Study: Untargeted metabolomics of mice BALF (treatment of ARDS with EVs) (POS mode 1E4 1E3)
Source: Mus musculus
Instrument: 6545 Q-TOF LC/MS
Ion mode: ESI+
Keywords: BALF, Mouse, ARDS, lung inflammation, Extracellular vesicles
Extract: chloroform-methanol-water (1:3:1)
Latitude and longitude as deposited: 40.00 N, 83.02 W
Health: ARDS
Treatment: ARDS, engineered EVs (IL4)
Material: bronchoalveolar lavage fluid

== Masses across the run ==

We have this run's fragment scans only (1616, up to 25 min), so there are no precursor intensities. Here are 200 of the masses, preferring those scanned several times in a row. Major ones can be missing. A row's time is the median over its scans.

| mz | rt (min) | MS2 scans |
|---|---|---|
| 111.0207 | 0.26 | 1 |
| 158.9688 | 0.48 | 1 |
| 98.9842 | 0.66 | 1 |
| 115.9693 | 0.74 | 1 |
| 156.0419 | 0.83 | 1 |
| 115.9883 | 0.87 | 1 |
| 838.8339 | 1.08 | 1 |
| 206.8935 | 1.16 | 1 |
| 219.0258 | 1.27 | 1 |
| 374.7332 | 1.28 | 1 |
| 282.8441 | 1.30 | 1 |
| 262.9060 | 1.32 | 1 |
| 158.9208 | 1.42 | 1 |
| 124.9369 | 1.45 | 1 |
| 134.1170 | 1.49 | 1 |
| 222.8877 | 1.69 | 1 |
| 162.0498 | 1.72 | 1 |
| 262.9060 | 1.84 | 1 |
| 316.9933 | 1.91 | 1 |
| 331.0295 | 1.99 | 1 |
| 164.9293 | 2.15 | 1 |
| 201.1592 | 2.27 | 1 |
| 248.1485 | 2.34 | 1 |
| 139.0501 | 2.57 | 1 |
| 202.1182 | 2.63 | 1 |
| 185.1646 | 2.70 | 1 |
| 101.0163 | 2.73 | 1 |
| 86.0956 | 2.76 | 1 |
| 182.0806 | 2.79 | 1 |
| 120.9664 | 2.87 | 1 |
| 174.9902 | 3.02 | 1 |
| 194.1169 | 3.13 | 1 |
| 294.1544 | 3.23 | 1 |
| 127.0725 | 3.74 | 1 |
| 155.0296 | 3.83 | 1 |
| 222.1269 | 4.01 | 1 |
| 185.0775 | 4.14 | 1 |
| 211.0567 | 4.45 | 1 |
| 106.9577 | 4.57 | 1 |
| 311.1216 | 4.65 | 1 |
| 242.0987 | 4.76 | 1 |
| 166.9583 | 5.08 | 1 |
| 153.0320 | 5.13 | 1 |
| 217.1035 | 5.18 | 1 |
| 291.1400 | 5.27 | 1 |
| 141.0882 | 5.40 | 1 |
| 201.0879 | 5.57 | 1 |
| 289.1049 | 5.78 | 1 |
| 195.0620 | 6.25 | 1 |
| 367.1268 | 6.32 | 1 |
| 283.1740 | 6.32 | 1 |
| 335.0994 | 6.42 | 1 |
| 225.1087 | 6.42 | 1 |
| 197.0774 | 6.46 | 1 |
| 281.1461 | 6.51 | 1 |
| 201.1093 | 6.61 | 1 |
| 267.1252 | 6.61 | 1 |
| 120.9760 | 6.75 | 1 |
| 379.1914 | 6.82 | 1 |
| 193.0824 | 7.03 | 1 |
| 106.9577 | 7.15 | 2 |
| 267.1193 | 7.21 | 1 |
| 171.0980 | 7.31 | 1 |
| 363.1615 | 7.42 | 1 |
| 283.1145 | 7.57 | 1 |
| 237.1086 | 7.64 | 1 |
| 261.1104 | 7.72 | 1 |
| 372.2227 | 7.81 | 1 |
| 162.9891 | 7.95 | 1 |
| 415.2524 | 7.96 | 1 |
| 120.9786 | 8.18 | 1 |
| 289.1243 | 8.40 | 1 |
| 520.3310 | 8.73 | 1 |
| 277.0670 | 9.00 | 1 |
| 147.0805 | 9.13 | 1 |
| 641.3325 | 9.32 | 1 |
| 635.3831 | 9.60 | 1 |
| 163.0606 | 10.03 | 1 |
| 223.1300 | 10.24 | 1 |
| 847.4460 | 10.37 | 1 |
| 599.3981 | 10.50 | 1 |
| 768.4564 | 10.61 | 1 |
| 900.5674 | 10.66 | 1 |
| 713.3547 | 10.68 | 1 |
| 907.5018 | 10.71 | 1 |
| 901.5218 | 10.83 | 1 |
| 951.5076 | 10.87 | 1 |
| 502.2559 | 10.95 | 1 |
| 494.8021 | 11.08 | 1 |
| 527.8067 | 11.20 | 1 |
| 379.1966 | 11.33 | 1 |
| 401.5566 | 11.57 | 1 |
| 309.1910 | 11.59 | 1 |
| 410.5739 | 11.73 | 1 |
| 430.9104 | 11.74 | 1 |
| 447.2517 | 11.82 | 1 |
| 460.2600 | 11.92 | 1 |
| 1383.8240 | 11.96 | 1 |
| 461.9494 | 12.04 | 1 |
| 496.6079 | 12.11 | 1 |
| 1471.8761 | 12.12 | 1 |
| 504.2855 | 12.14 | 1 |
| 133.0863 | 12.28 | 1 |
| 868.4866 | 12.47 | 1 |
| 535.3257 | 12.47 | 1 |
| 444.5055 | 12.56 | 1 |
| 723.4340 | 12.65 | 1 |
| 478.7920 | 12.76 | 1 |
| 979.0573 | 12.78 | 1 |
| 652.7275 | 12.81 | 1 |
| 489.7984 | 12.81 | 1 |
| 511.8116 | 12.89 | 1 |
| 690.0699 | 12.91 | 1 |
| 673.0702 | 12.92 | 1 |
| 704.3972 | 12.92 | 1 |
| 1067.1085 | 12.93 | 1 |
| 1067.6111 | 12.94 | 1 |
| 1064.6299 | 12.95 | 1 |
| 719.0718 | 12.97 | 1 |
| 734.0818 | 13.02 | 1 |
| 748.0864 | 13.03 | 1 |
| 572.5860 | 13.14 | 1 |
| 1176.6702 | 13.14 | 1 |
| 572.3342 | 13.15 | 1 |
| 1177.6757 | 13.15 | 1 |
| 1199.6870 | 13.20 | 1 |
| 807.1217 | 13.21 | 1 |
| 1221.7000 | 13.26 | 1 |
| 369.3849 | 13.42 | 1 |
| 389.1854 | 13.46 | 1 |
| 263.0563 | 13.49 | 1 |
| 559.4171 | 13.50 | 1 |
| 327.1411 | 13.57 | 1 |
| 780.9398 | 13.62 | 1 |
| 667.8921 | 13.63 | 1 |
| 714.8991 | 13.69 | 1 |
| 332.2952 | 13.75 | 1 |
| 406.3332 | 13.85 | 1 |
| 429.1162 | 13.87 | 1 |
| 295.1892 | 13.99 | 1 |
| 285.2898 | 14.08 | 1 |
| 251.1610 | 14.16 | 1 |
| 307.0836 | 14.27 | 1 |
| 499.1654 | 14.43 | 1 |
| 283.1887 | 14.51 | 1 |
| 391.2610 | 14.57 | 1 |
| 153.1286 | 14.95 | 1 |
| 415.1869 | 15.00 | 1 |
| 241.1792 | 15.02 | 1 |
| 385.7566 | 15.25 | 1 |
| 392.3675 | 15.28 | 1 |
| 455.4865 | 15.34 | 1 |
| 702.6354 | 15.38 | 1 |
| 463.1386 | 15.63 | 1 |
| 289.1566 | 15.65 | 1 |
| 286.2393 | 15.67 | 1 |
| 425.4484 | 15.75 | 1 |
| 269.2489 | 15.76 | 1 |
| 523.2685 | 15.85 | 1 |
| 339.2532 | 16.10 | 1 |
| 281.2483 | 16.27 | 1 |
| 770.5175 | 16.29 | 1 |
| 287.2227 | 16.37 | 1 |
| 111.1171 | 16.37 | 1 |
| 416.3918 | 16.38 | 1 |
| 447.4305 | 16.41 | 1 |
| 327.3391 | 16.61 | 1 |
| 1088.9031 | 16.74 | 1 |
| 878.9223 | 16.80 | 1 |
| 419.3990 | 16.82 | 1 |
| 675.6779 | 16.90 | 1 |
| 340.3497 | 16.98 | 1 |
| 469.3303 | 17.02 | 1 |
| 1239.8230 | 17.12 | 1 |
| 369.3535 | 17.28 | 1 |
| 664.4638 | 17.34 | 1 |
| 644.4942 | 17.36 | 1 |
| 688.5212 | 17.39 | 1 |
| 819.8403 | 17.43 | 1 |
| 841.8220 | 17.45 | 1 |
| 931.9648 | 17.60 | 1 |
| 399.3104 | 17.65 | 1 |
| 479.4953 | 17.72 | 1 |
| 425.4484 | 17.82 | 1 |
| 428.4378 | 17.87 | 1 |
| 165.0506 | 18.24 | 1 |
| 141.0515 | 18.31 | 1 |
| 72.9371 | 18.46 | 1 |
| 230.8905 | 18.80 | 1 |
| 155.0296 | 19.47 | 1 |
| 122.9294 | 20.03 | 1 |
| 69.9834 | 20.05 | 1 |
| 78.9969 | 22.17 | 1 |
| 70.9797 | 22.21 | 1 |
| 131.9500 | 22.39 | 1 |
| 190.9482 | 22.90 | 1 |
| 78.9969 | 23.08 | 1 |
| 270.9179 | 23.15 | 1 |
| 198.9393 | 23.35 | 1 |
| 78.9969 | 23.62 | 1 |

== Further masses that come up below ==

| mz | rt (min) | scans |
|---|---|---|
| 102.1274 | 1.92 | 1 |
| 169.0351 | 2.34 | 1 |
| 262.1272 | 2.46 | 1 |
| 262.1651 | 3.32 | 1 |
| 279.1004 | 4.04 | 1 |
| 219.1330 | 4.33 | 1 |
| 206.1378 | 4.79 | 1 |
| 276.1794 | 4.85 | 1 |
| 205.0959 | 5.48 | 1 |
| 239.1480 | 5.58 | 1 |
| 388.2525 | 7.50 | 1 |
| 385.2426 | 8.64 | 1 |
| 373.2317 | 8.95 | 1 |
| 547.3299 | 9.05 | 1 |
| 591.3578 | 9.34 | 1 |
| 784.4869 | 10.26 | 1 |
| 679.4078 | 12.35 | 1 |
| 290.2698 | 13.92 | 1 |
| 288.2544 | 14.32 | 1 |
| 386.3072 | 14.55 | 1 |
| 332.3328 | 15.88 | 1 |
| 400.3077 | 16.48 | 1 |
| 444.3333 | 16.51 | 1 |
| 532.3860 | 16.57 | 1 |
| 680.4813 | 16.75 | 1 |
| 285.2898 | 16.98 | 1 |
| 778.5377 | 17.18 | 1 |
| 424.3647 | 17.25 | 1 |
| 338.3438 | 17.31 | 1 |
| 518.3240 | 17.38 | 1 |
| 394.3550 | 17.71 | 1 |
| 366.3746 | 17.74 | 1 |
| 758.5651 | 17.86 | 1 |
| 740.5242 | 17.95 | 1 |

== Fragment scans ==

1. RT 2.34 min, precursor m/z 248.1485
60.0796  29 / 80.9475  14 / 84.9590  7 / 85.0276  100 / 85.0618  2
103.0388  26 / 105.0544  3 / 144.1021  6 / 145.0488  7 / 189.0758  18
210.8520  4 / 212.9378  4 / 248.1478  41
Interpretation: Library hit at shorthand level: CAR 4:0;O | C11H21NO5 | [M+H]+. The places of the oxygens and of any double bond are not determined.
Assigned peaks:
60.0796 C3H10N+
85.0276 C4H5O2+
103.0388 C4H7O3+
144.1021 C7H14NO2+
189.0758 C8H13O5+ (C3H9N lost)
248.1478 C11H22NO5+ (precursor)

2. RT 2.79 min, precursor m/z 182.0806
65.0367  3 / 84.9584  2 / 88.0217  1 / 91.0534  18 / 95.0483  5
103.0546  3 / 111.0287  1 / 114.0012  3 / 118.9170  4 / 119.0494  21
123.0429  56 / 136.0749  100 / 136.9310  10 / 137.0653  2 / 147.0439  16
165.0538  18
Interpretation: [M+H]+, C9H11NO3, NC(Cc1ccc(O)cc1)C(=O)O, Tyrosine [level 2].
Assigned peaks:
91.0534 C7H7+ (C2H5NO3 lost)
95.0483 C6H7O+ (C3H5NO2 lost)
119.0494 C8H7O+ (CH5NO2 lost)
123.0429 C7H7O2+ (C2H5NO lost)
136.0749 C8H10NO+ (CH2O2 lost)
147.0439 C9H7O2+ (H2O + NH3 lost)
165.0538 C9H9O3+ (NH3 lost)

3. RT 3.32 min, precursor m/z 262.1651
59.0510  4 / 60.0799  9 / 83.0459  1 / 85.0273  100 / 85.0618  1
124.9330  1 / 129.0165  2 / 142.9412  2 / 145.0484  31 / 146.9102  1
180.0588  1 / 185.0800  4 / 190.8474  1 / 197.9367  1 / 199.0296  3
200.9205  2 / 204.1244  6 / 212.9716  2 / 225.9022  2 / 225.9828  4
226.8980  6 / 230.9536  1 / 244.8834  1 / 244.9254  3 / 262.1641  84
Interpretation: acylcarnitine; CAR 5:0;O; C12H23NO5; [M+H]+. Only the carbons, unsaturation and extra oxygens of the chain are known.
Assigned peaks:
60.0799 C3H10N+
85.0273 C4H5O2+
145.0484 C6H9O4+
185.0800 C9H13O4+
262.1641 C12H24NO5+ (precursor)

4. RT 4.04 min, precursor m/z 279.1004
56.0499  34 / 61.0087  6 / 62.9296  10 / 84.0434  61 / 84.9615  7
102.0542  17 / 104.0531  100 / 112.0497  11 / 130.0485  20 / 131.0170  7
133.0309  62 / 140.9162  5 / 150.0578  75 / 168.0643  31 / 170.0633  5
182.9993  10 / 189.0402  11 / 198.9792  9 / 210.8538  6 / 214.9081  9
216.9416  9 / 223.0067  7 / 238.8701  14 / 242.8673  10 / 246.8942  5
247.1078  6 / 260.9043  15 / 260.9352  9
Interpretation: Tentative: gamma-Glutamylmethionine (C10H18N2O5S, [M+H]+), O=C(O)C(CCSC)NC(=O)CCC(N)C(=O)O, or a close isomer.
Assigned peaks:
56.0499 C3H6N+
84.0434 C4H6NO+
102.0542 C4H8NO2+
104.0531 C4H10NS+
130.0485 C5H8NO3+
133.0309 C5H9O2S+
150.0578 C5H12NO2S+
168.0643 C8H10NO3+
170.0633 C8H12NOS+

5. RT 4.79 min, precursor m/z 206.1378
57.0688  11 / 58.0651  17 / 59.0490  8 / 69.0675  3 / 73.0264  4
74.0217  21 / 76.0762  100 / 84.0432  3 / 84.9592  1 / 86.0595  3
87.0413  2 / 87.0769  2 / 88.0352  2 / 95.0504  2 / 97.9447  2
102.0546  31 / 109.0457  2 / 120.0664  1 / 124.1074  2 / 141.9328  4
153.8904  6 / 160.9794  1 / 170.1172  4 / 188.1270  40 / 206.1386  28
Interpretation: Neutral formula C9H19NO4 ([M+H]+); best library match Dexpanthenol, SMILES CC(C)(CO)C(O)C(=O)NCCCO.
Assigned peaks:
57.0688 C4H9+
58.0651 C3H8N+
59.0490 C3H7O+
76.0762 C3H10NO+
84.0432 C4H6NO+
86.0595 C4H8NO+
102.0546 C4H8NO2+ from *C(=O)NCCCO
170.1172 C9H16NO2+ (2 H2O lost)
188.1270 C9H18NO3+ (H2O lost)
206.1386 C9H20NO4+ (precursor)

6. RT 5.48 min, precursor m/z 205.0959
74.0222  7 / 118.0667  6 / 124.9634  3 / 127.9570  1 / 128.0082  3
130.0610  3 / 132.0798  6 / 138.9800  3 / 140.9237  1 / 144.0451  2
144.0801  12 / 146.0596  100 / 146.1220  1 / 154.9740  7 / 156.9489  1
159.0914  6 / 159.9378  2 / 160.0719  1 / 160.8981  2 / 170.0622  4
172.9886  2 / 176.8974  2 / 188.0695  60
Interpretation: Tryptophan, C11H12N2O2, [M+H]+, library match (level 2). SMILES NC(Cc1c[nH]c2ccccc12)C(=O)O Ambiguous: O=C(O)CNCc1c[nH]c2ccccc12 fits too.
Assigned peaks:
132.0798 C9H10N+ (C2H3NO2 lost)
144.0451 C9H6NO+ (C2H7NO lost)
144.0801 C10H10N+ (CH3NO2 lost)
146.0596 C9H8NO+ (C2H5NO lost)
159.0914 C10H11N2+ (CH2O2 lost)
188.0695 C11H10NO2+ (NH3 lost)

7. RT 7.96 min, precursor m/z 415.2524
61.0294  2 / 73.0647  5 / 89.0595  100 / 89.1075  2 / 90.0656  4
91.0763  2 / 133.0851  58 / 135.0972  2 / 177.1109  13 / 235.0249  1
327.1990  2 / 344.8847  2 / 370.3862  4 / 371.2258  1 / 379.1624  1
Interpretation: Formula C18H38O10, ion [M+H]+. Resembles Nonaethylene glycol (OCCOCCOCCOCCOCCOCCOCCOCCOCCO) but not peak for peak; possibly an isomer.
Assigned peaks:
89.0595 C4H9O2+
91.0763 C4H11O2+
133.0851 C6H13O3+
177.1109 C8H17O4+
327.1990 C14H31O8+ (C4H8O2 lost)
371.2258 C16H35O9+ (C2H4O lost)

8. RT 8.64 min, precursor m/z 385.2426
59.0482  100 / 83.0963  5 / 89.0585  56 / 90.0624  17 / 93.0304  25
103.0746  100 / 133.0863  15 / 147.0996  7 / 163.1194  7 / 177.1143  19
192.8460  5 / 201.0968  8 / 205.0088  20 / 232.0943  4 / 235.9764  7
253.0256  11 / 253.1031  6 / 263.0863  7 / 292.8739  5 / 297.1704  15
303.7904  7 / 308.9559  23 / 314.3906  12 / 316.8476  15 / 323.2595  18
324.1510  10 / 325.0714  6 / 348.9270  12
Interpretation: Likely COCCOCCOCCOCCOCCOCCOCCOCCO (C17H36O9, [M+H]+). Confidence 0.70.
Possible structures for C17H36O9 [M+H]+ (probability):
COCCOCCOCCOCCOCCOCCOCCOCCO: 0.70
other: 0.30
Assigned peaks:
59.0482 C3H7O+
89.0585 C4H9O2+
103.0746 C5H11O2+ from *CCOCCOC
133.0863 C6H13O3+
297.1704 C16H25O5+

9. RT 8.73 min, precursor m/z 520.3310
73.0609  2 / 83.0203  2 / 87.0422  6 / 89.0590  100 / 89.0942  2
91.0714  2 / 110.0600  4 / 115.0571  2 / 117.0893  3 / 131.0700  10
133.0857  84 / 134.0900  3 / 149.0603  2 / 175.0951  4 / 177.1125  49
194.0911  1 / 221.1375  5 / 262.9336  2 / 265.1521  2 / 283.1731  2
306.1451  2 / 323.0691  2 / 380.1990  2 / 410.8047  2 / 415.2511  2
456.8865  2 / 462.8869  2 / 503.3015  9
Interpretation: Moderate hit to undecaethylene glycol, OCCOCCOCCOCCOCCOCCOCCOCCOCCOCCOCCO; C22H46O12 as [M+NH4]+. The formula is firmer than the structure.
Assigned peaks:
89.0590 C4H9O2+
131.0700 C6H11O3+
133.0857 C6H13O3+
175.0951 C8H15O4+
177.1125 C8H17O4+
221.1375 C10H21O5+
503.3015 C22H47O12+ (NH3 lost)

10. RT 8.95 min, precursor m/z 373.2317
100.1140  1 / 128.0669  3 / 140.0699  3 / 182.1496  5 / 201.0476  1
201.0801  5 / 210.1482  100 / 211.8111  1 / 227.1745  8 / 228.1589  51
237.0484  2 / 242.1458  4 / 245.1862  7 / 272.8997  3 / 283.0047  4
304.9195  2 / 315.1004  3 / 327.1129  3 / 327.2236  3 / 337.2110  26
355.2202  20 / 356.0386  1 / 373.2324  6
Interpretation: [M+H]+ of C18H32N2O6; best candidate, uncertain: O=C(O)CCCCC(=O)NCCCCCCNC(=O)CCCCC(=O)O. Confidence 0.67.
Possible structures for C18H32N2O6 [M+H]+ (probability):
O=C(O)CCCCC(=O)NCCCCCCNC(=O)CCCCC(=O)O: 0.67
CC1(C)OC(=O)N(CCCCCCN2C(=O)OC(C)(C)C2(C)O)C1(C)O: 0.04
other: 0.29
Assigned peaks:
210.1482 C12H20NO2+
227.1745 C12H23N2O2+
228.1589 C12H22NO3+
245.1862 C12H25N2O3+
337.2110 C18H29N2O4+ (2 H2O lost)
355.2202 C18H31N2O5+ (H2O lost)
373.2324 C18H33N2O6+ (precursor)

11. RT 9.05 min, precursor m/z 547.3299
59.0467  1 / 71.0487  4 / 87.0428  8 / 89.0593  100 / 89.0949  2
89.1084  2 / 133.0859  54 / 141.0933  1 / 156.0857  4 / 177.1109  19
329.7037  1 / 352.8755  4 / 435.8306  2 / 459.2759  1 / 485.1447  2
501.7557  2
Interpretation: [M+H]+ of C24H50O13; probably dodecaethylene glycol, OCCOCCOCCOCCOCCOCCOCCOCCOCCOCCOCCOCCO or a near isomer. Confidence 0.81. Likely class: Organooxygen compounds.
Possible structures for C24H50O13 [M+H]+ (probability):
dodecaethylene glycol, OCCOCCOCCOCCOCCOCCOCCOCCOCCOCCOCCOCCO: 0.46
other: 0.54
Assigned peaks:
87.0428 C4H7O2+
89.0593 C4H9O2+
133.0859 C6H13O3+
177.1109 C8H17O4+

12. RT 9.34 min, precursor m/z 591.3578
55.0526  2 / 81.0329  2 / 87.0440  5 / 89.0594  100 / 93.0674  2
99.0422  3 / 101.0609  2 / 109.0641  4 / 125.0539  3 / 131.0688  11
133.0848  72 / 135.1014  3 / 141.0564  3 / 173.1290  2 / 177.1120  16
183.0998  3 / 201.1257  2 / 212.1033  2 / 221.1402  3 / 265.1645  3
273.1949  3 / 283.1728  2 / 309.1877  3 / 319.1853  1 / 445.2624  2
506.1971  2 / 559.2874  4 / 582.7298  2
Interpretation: Level 3: C26H54O14 | [M+H]+ | HO-PEG13-OH or isomer | OCCOCCOCCOCCOCCOCCOCCOCCOCCOCCOCCOCCOCCO.
Assigned peaks:
87.0440 C4H7O2+
89.0594 C4H9O2+
131.0688 C6H11O3+
133.0848 C6H13O3+
135.1014 C6H15O3+
177.1120 C8H17O4+
265.1645 C12H25O6+

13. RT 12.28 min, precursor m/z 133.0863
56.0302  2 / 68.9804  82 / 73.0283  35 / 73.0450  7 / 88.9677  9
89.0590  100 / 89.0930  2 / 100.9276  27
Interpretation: Likely Paraldehyde, CC1OC(C)OC(C)O1 (C6H12O3, [M+H]+). Confidence 0.72. Likely class: Dioxanes.
Possible structures for C6H12O3 [M+H]+ (probability):
Paraldehyde, CC1OC(C)OC(C)O1: 0.72
other: 0.28
Assigned peaks:
73.0283 C3H5O2+ (C3H8O lost)
89.0590 C4H9O2+ (C2H4O lost)

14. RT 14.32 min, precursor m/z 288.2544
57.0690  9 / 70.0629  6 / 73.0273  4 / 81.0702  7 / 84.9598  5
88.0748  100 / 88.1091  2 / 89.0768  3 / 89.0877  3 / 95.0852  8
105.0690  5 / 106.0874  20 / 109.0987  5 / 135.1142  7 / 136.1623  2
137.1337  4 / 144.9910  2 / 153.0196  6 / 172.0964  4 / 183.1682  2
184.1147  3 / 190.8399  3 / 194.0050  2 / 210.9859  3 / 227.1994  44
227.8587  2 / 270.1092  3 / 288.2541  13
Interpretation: Tentatively Lauryl diethanolamide, CCCCCCCCCCCC(=O)N(CCO)CCO or a related isomer (C16H33NO3, [M+H]+). Confidence 0.58. Likely class: Fatty Acyls.
Assigned peaks:
57.0690 C4H9+
73.0273 C3H5O2+
81.0702 C6H9+
88.0748 C4H10NO+
95.0852 C7H11+
105.0690 C8H9+
227.1994 C14H27O2+ (C2H7NO lost)
288.2541 C16H34NO3+ (precursor)

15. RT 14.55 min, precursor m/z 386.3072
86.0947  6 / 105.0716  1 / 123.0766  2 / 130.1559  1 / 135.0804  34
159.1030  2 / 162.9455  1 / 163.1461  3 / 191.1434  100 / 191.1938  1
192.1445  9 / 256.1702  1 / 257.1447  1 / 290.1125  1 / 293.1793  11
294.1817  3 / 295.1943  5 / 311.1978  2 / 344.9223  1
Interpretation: [M+NH4]+ of C25H36O2; best candidate, uncertain: 2,2'-Methylenebis(6-tert-butyl-4-ethylphenol), CCc1cc(Cc2cc(CC)cc(C(C)(C)C)c2O)c(O)c(C(C)(C)C)c1. Confidence 0.53. Likely class: Benzene and substituted derivatives.
Possible structures for C25H36O2 [M+NH4]+ (probability):
2,2'-Methylenebis(6-tert-butyl-4-ethylphenol), CCc1cc(Cc2cc(CC)cc(C(C)(C)C)c2O)c(O)c(C(C)(C)C)c1: 0.53
COc1c(Cc2cc(C)cc(C(C)(C)C)c2OC)cc(C)cc1C(C)(C)C: 0.16
other: 0.31
Assigned peaks:
135.0804 C9H11O+
191.1434 C13H19O+

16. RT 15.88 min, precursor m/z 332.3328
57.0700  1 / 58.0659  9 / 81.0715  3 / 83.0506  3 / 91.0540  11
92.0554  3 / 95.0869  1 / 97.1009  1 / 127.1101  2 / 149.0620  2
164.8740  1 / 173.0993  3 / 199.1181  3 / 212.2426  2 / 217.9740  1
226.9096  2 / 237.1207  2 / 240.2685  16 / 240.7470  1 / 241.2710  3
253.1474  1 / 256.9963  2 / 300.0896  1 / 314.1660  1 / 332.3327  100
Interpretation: Tentatively Benzyl-dimethyl-tetradecylammonium, CCCCCCCCCCCCCC[N+](C)(C)Cc1ccccc1 or a related isomer (C23H42N, [M]+). This scan alone may not settle the call. Confidence 0.56.
Possible structures for C23H42N [M]+ (probability):
Benzyl-dimethyl-tetradecylammonium, CCCCCCCCCCCCCC[N+](C)(C)Cc1ccccc1: 0.36
other: 0.64
Assigned peaks:
57.0700 C4H9+
58.0659 C3H8N+
91.0540 C7H7+
97.1009 C7H13+
240.2685 C16H34N+ (C7H8 lost)
332.3327 C23H42N+ (precursor)

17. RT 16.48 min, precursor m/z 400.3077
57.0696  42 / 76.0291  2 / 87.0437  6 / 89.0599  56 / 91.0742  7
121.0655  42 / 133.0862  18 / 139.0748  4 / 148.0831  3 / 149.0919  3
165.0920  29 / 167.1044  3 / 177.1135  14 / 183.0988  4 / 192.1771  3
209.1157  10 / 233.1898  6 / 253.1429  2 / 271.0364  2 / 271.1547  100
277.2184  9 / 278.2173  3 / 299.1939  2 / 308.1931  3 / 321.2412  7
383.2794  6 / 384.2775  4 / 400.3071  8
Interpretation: Likely Triton X-45(n=4), CC(C)(C)CC(C)(C)c1ccc(OCCOCCOCCOCCO)cc1 (C22H38O5, [M+NH4]+). Confidence 0.79.
Possible structures for C22H38O5 [M+NH4]+ (probability):
Triton X-45(n=4), CC(C)(C)CC(C)(C)c1ccc(OCCOCCOCCOCCO)cc1: 0.79
other: 0.21
Assigned peaks:
57.0696 C4H9+ from *C(C)(C)C
87.0437 C4H7O2+
91.0742 C4H11O2+ from *CCOCCO
121.0655 C8H9O+
139.0748 C8H11O2+
209.1157 C12H17O3+
271.1547 C14H23O5+ from *c1ccc(OCCOCCOCCOCCO)cc1
321.2412 C20H33O3+ from *CCOCCOCCOc1ccc(C(C)(C)CC(C)(C)C)cc1
383.2794 C22H39O5+ (NH3 lost)
400.3071 C22H42NO5+ (precursor)

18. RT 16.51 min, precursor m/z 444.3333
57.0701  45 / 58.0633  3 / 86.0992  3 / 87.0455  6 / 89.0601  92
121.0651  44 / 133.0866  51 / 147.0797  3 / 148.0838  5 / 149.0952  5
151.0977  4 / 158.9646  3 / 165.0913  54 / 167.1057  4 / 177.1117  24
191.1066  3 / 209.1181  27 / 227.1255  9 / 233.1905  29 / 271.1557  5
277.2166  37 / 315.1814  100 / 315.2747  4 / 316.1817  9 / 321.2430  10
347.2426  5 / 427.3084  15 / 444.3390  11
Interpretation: Likely CC(C)(C)CC(C)(C)c1ccc(OCCOCCOCCOCCOCCO)cc1 (C24H42O6, [M+NH4]+). Confidence 0.76.
Possible structures for C24H42O6 [M+NH4]+ (probability):
CC(C)(C)CC(C)(C)c1ccc(OCCOCCOCCOCCOCCO)cc1: 0.76
other: 0.24
Assigned peaks:
57.0701 C4H9+ from *C(C)(C)C
121.0651 C8H9O+
149.0952 C10H13O+
165.0913 C10H13O2+
167.1057 C10H15O2+
209.1181 C12H17O3+
227.1255 C12H19O4+
233.1905 C16H25O+ from *CCOc1ccc(C(C)(C)CC(C)(C)C)cc1
315.1814 C16H27O6+ from *c1ccc(OCCOCCOCCOCCOCCO)cc1
347.2426 C18H35O6+ (C6H11N lost)

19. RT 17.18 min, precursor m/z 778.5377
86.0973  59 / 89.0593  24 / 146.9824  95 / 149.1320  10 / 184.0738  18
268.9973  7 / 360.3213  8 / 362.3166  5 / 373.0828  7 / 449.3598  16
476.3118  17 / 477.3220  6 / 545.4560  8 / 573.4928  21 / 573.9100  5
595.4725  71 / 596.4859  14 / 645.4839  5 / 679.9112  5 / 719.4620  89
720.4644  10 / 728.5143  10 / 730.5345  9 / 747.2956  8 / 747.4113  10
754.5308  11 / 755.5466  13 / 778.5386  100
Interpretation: Tentatively the lipid PC 34:3 (C42H78NO8P, [M+Na]+). This scan alone may not settle the call. Confidence 0.62.
Assigned peaks:
86.0973 C5H12N+
146.9824 C2H5NaO4P+
149.1320 C11H17+
360.3213 C22H43NNaO+
595.4725 C39H63O4+
719.4620 C39H69NaO8P+ (C3H9N lost)
728.5143 C38H76NNaO8P+ (C4H2 lost)
755.5466 C42H78NO8P+•
778.5386 C42H78NNaO8P+ (precursor)

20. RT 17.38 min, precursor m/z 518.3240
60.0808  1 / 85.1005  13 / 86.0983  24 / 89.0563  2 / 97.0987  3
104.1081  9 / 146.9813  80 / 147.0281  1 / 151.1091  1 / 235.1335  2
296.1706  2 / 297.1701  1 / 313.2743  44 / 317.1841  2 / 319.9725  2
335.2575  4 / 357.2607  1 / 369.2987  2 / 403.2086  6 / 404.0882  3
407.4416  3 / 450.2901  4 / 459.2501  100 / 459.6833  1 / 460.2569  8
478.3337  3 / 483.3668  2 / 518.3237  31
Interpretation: Tentatively the lipid LPC 16:0 (C24H50NO7P, [M+Na]+). Confidence 0.69.
Assigned peaks:
85.1005 C6H13+
146.9813 C2H5NaO4P+
313.2743 C19H37O3+
459.2501 C21H41NaO7P+ (C3H9N lost)
518.3237 C24H50NNaO7P+ (precursor)

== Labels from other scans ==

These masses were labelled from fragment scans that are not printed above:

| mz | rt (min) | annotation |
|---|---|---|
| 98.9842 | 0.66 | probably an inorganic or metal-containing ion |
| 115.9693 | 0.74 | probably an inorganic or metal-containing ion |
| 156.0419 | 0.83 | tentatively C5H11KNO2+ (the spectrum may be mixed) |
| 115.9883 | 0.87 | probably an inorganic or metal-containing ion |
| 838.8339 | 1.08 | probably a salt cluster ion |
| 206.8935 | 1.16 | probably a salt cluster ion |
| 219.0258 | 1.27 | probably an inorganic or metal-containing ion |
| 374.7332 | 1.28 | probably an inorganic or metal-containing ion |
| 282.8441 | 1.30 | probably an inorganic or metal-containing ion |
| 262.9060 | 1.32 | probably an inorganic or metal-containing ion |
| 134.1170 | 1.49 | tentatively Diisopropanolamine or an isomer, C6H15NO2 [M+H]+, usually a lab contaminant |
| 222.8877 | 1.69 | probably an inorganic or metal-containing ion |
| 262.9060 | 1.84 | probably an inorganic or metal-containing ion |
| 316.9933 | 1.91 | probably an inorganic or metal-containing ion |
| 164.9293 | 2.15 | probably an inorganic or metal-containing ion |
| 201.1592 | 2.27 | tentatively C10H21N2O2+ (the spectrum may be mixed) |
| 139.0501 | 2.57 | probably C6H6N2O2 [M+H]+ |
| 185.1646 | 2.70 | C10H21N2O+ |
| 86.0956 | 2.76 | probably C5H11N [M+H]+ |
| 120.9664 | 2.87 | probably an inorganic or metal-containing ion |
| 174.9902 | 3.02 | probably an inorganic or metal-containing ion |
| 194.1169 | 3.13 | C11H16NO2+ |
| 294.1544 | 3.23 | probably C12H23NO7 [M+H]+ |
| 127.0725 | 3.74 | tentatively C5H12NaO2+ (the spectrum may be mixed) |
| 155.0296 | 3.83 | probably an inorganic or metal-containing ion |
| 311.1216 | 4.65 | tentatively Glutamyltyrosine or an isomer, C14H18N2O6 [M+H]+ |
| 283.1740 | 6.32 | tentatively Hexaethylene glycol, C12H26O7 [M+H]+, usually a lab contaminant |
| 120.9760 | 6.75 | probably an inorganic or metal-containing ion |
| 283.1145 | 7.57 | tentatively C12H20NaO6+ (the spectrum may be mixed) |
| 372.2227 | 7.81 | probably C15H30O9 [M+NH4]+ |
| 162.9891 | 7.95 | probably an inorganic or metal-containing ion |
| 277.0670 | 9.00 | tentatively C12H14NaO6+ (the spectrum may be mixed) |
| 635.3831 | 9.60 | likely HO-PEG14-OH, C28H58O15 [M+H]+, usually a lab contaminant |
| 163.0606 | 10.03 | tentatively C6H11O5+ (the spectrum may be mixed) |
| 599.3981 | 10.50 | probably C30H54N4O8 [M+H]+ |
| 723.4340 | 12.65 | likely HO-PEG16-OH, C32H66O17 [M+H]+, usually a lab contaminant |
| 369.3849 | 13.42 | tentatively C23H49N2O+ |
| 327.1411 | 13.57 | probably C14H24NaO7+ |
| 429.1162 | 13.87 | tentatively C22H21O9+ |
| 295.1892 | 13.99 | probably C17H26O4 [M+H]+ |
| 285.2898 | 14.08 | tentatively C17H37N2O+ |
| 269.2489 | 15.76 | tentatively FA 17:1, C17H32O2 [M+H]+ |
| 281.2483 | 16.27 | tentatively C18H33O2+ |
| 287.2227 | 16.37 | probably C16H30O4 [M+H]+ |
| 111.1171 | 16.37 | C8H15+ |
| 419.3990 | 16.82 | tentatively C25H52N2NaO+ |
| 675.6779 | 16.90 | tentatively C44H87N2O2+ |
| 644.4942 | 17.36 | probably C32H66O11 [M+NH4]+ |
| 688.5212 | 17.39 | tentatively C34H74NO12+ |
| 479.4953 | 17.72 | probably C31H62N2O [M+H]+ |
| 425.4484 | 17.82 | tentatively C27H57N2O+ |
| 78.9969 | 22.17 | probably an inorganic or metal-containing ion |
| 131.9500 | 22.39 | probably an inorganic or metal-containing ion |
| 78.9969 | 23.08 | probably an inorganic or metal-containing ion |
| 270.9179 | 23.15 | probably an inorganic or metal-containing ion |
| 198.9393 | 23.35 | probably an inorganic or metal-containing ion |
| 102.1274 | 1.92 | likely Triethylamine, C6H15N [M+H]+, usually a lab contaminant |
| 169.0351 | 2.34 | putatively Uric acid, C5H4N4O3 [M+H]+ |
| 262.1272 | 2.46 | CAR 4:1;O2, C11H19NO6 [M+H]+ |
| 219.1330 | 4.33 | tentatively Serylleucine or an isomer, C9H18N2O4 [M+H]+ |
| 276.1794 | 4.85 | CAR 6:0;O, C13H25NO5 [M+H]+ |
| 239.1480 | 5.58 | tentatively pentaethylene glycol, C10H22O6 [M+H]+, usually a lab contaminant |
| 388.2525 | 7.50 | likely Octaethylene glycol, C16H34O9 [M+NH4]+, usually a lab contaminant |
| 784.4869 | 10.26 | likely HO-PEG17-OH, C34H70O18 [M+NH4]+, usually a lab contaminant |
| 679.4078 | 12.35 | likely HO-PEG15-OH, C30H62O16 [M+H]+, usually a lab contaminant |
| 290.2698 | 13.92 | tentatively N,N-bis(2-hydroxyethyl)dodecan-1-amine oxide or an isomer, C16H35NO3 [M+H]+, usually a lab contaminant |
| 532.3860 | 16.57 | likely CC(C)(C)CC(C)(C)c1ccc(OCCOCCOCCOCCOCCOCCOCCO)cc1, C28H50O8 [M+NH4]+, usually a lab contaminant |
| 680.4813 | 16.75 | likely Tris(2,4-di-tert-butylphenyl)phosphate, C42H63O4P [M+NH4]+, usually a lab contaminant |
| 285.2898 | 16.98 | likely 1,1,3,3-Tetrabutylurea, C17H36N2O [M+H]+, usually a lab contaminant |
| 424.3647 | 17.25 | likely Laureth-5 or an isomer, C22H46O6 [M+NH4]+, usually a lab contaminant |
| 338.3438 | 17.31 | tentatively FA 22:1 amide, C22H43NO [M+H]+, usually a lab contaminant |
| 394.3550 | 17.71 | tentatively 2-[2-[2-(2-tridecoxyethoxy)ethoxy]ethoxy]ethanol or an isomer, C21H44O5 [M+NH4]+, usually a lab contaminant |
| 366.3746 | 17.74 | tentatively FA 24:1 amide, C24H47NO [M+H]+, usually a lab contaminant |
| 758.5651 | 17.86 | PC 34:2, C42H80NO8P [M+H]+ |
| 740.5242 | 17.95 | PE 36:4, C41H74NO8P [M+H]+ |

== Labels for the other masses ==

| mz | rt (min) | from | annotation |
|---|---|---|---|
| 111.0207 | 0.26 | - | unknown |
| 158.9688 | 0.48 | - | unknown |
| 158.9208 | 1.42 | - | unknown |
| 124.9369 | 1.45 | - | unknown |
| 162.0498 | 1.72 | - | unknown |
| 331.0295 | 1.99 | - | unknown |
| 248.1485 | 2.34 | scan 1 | putatively CAR 4:0;O, C11H21NO5 [M+H]+ |
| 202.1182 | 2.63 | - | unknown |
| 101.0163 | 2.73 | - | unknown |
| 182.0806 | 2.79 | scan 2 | putatively Tyrosine, C9H11NO3 [M+H]+ |
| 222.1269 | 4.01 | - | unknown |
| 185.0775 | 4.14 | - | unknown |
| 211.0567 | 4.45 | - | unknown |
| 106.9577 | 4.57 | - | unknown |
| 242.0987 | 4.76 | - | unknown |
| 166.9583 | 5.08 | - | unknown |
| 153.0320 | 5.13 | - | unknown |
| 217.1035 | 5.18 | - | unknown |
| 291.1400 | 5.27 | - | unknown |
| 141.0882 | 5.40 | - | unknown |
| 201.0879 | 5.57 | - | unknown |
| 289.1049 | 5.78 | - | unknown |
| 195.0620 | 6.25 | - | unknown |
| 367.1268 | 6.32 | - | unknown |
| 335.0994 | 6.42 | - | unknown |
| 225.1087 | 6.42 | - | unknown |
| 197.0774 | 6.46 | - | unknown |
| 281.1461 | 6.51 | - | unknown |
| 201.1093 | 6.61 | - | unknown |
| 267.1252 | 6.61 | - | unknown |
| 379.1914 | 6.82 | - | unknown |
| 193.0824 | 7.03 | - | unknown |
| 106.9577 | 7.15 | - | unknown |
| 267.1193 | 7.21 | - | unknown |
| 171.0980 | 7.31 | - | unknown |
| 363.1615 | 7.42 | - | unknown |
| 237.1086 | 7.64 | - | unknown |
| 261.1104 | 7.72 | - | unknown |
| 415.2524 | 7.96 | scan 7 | tentatively Nonaethylene glycol or an isomer, C18H38O10 [M+H]+, usually a lab contaminant |
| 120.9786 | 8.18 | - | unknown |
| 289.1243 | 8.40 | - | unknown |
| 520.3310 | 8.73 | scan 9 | tentatively undecaethylene glycol or an isomer, C22H46O12 [M+NH4]+, usually a lab contaminant |
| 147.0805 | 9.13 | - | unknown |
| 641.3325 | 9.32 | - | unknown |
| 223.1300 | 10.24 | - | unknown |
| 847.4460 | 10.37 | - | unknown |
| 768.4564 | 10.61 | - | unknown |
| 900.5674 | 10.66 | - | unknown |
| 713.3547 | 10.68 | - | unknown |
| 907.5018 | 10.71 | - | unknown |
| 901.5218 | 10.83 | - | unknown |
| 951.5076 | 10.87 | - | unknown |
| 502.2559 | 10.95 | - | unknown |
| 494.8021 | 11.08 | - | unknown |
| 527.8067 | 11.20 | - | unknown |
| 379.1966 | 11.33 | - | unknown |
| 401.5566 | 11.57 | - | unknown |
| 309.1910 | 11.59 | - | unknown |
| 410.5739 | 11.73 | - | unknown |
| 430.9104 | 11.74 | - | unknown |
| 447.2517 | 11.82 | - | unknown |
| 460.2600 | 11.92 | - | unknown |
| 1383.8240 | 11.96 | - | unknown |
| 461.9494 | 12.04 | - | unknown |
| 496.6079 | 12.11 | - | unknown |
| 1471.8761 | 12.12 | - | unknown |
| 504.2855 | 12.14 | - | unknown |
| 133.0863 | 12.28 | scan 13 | likely Paraldehyde, C6H12O3 [M+H]+ |
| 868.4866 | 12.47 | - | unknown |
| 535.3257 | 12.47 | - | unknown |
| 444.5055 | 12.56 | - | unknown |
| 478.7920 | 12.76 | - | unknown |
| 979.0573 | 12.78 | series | probably an ethoxylated polymer, one of a series 44.026 Da apart in neutral mass |
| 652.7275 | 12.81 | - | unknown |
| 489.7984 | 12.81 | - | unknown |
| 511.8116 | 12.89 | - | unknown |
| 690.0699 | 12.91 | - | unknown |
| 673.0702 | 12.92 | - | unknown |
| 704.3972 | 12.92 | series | probably an ethoxylated polymer, one of a series 44.026 Da apart in neutral mass |
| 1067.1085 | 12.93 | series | probably an ethoxylated polymer, one of a series 44.026 Da apart in neutral mass |
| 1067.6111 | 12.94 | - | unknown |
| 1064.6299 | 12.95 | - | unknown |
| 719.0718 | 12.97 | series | probably an ethoxylated polymer, one of a series 44.026 Da apart in neutral mass |
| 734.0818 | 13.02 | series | probably an ethoxylated polymer, one of a series 44.026 Da apart in neutral mass |
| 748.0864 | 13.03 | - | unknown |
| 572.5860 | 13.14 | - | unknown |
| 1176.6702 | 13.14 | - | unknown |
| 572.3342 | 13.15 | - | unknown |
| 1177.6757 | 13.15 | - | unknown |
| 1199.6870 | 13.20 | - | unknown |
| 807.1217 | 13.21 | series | probably an ethoxylated polymer, one of a series 44.026 Da apart in neutral mass |
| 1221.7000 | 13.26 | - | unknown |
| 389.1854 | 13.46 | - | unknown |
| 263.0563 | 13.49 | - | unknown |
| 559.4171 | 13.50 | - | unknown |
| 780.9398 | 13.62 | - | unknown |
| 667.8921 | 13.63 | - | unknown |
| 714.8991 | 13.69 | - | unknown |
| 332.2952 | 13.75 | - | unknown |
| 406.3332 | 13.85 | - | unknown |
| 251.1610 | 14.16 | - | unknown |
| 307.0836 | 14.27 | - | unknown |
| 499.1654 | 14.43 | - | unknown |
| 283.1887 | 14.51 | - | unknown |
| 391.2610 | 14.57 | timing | probably [M+Na]+ of the molecule that gives 386.3072 (C25H36O2), usually a lab contaminant |
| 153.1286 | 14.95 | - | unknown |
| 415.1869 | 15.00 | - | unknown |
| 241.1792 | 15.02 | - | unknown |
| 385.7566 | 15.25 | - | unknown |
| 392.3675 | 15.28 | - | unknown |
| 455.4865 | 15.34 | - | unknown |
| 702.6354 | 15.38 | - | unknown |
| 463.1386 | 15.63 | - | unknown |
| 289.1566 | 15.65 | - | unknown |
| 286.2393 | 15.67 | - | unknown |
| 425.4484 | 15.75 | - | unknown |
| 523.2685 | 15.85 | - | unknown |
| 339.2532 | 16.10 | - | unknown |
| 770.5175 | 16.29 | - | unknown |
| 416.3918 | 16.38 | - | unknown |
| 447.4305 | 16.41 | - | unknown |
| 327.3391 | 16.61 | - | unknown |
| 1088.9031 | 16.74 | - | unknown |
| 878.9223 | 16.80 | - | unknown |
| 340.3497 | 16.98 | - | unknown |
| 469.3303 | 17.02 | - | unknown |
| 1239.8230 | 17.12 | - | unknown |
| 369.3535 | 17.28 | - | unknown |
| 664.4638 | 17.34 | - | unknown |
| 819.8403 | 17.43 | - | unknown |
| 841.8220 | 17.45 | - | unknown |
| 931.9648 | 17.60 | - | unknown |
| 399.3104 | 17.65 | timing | probably [M+Na]+ of the molecule that gives 394.3550 (C21H44O5), usually a lab contaminant |
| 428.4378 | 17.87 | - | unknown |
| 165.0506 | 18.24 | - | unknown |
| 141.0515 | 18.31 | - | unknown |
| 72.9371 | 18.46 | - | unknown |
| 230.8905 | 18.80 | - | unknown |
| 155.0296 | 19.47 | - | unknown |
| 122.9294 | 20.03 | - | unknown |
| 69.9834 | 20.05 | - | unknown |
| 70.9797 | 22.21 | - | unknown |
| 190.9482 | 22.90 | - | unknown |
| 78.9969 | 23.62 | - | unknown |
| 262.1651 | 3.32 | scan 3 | CAR 5:0;O, C12H23NO5 [M+H]+ |
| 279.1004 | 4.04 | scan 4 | tentatively gamma-Glutamylmethionine or an isomer, C10H18N2O5S [M+H]+ |
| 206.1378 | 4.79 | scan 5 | putatively Dexpanthenol, C9H19NO4 [M+H]+ |
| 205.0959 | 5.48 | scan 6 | putatively Tryptophan or an isomer, C11H12N2O2 [M+H]+ |
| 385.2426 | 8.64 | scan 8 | likely COCCOCCOCCOCCOCCOCCOCCOCCO, C17H36O9 [M+H]+, usually a lab contaminant |
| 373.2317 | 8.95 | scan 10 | tentatively O=C(O)CCCCC(=O)NCCCCCCNC(=O)CCCCC(=O)O, C18H32N2O6 [M+H]+, usually a lab contaminant |
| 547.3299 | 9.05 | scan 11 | likely dodecaethylene glycol or an isomer, C24H50O13 [M+H]+, usually a lab contaminant |
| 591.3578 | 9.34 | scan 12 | tentatively HO-PEG13-OH or an isomer, C26H54O14 [M+H]+, usually a lab contaminant |
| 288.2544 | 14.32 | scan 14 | tentatively Lauryl diethanolamide or an isomer, C16H33NO3 [M+H]+, usually a lab contaminant |
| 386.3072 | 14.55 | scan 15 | tentatively 2,2'-Methylenebis(6-tert-butyl-4-ethylphenol), C25H36O2 [M+NH4]+, usually a lab contaminant |
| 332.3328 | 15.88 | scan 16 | tentatively Benzyl-dimethyl-tetradecylammonium or an isomer, C23H42N [M]+, usually a lab contaminant |
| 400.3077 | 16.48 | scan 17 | likely Triton X-45(n=4), C22H38O5 [M+NH4]+, usually a lab contaminant |
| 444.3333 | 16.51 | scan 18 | likely CC(C)(C)CC(C)(C)c1ccc(OCCOCCOCCOCCOCCO)cc1, C24H42O6 [M+NH4]+, usually a lab contaminant |
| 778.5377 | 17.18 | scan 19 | tentatively PC 34:3, C42H78NO8P [M+Na]+ |
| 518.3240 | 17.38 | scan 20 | tentatively LPC 16:0, C24H50NO7P [M+Na]+ |

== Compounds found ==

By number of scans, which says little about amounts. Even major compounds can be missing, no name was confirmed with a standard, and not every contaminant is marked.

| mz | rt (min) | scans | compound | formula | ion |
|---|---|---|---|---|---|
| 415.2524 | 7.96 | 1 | tentatively Nonaethylene glycol or an isomer, usually a lab contaminant | C18H38O10 | [M+H]+ |
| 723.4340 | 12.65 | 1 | likely HO-PEG16-OH, usually a lab contaminant | C32H66O17 | [M+H]+ |
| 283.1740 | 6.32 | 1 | tentatively Hexaethylene glycol, usually a lab contaminant | C12H26O7 | [M+H]+ |
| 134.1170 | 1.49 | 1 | tentatively Diisopropanolamine or an isomer, usually a lab contaminant | C6H15NO2 | [M+H]+ |
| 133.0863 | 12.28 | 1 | likely Paraldehyde | C6H12O3 | [M+H]+ |
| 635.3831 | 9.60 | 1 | likely HO-PEG14-OH, usually a lab contaminant | C28H58O15 | [M+H]+ |
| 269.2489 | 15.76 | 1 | tentatively FA 17:1 | C17H32O2 | [M+H]+ |
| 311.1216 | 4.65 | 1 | tentatively Glutamyltyrosine or an isomer | C14H18N2O6 | [M+H]+ |
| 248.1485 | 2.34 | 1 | putatively CAR 4:0;O | C11H21NO5 | [M+H]+ |
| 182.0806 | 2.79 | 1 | putatively Tyrosine | C9H11NO3 | [M+H]+ |
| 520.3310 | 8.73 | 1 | tentatively undecaethylene glycol or an isomer, usually a lab contaminant | C22H46O12 | [M+NH4]+ |
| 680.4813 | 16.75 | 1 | likely Tris(2,4-di-tert-butylphenyl)phosphate, usually a lab contaminant | C42H63O4P | [M+NH4]+ |
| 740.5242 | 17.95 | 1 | PE 36:4 | C41H74NO8P | [M+H]+ |
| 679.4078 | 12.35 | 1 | likely HO-PEG15-OH, usually a lab contaminant | C30H62O16 | [M+H]+ |
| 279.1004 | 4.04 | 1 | tentatively gamma-Glutamylmethionine or an isomer | C10H18N2O5S | [M+H]+ |
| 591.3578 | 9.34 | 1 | tentatively HO-PEG13-OH or an isomer, usually a lab contaminant | C26H54O14 | [M+H]+ |
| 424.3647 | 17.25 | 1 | likely Laureth-5 or an isomer, usually a lab contaminant | C22H46O6 | [M+NH4]+ |
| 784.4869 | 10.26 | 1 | likely HO-PEG17-OH, usually a lab contaminant | C34H70O18 | [M+NH4]+ |
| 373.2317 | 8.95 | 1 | tentatively O=C(O)CCCCC(=O)NCCCCCCNC(=O)CCCCC(=O)O, usually a lab contaminant | C18H32N2O6 | [M+H]+ |
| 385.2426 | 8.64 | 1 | likely COCCOCCOCCOCCOCCOCCOCCOCCO, usually a lab contaminant | C17H36O9 | [M+H]+ |
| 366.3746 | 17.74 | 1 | tentatively FA 24:1 amide, usually a lab contaminant | C24H47NO | [M+H]+ |
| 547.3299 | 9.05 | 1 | likely dodecaethylene glycol or an isomer, usually a lab contaminant | C24H50O13 | [M+H]+ |
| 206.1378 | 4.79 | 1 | putatively Dexpanthenol | C9H19NO4 | [M+H]+ |
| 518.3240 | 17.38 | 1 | tentatively LPC 16:0 | C24H50NO7P | [M+Na]+ |
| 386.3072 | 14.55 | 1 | tentatively 2,2'-Methylenebis(6-tert-butyl-4-ethylphenol), usually a lab contaminant | C25H36O2 | [M+NH4]+ |
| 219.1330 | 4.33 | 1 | tentatively Serylleucine or an isomer | C9H18N2O4 | [M+H]+ |
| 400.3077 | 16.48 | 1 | likely Triton X-45(n=4), usually a lab contaminant | C22H38O5 | [M+NH4]+ |
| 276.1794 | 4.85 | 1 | CAR 6:0;O | C13H25NO5 | [M+H]+ |
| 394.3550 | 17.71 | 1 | tentatively 2-[2-[2-(2-tridecoxyethoxy)ethoxy]ethoxy]ethanol or an isomer, usually a lab contaminant | C21H44O5 | [M+NH4]+ |
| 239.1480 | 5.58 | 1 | tentatively pentaethylene glycol, usually a lab contaminant | C10H22O6 | [M+H]+ |
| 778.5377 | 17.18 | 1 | tentatively PC 34:3 | C42H78NO8P | [M+Na]+ |
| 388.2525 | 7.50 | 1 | likely Octaethylene glycol, usually a lab contaminant | C16H34O9 | [M+NH4]+ |
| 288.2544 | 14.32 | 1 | tentatively Lauryl diethanolamide or an isomer, usually a lab contaminant | C16H33NO3 | [M+H]+ |
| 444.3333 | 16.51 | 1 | likely CC(C)(C)CC(C)(C)c1ccc(OCCOCCOCCOCCOCCO)cc1, usually a lab contaminant | C24H42O6 | [M+NH4]+ |
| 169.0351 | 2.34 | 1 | putatively Uric acid | C5H4N4O3 | [M+H]+ |
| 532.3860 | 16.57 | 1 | likely CC(C)(C)CC(C)(C)c1ccc(OCCOCCOCCOCCOCCOCCOCCO)cc1, usually a lab contaminant | C28H50O8 | [M+NH4]+ |
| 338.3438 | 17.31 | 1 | tentatively FA 22:1 amide, usually a lab contaminant | C22H43NO | [M+H]+ |
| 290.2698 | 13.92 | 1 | tentatively N,N-bis(2-hydroxyethyl)dodecan-1-amine oxide or an isomer, usually a lab contaminant | C16H35NO3 | [M+H]+ |
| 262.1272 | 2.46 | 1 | CAR 4:1;O2 | C11H19NO6 | [M+H]+ |
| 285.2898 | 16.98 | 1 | likely 1,1,3,3-Tetrabutylurea, usually a lab contaminant | C17H36N2O | [M+H]+ |
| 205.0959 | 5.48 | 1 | putatively Tryptophan or an isomer | C11H12N2O2 | [M+H]+ |
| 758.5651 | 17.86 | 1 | PC 34:2 | C42H80NO8P | [M+H]+ |
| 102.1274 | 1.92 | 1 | likely Triethylamine, usually a lab contaminant | C6H15N | [M+H]+ |
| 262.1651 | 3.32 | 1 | CAR 5:0;O | C12H23NO5 | [M+H]+ |
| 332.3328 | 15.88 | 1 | tentatively Benzyl-dimethyl-tetradecylammonium or an isomer, usually a lab contaminant | C23H42N | [M]+ |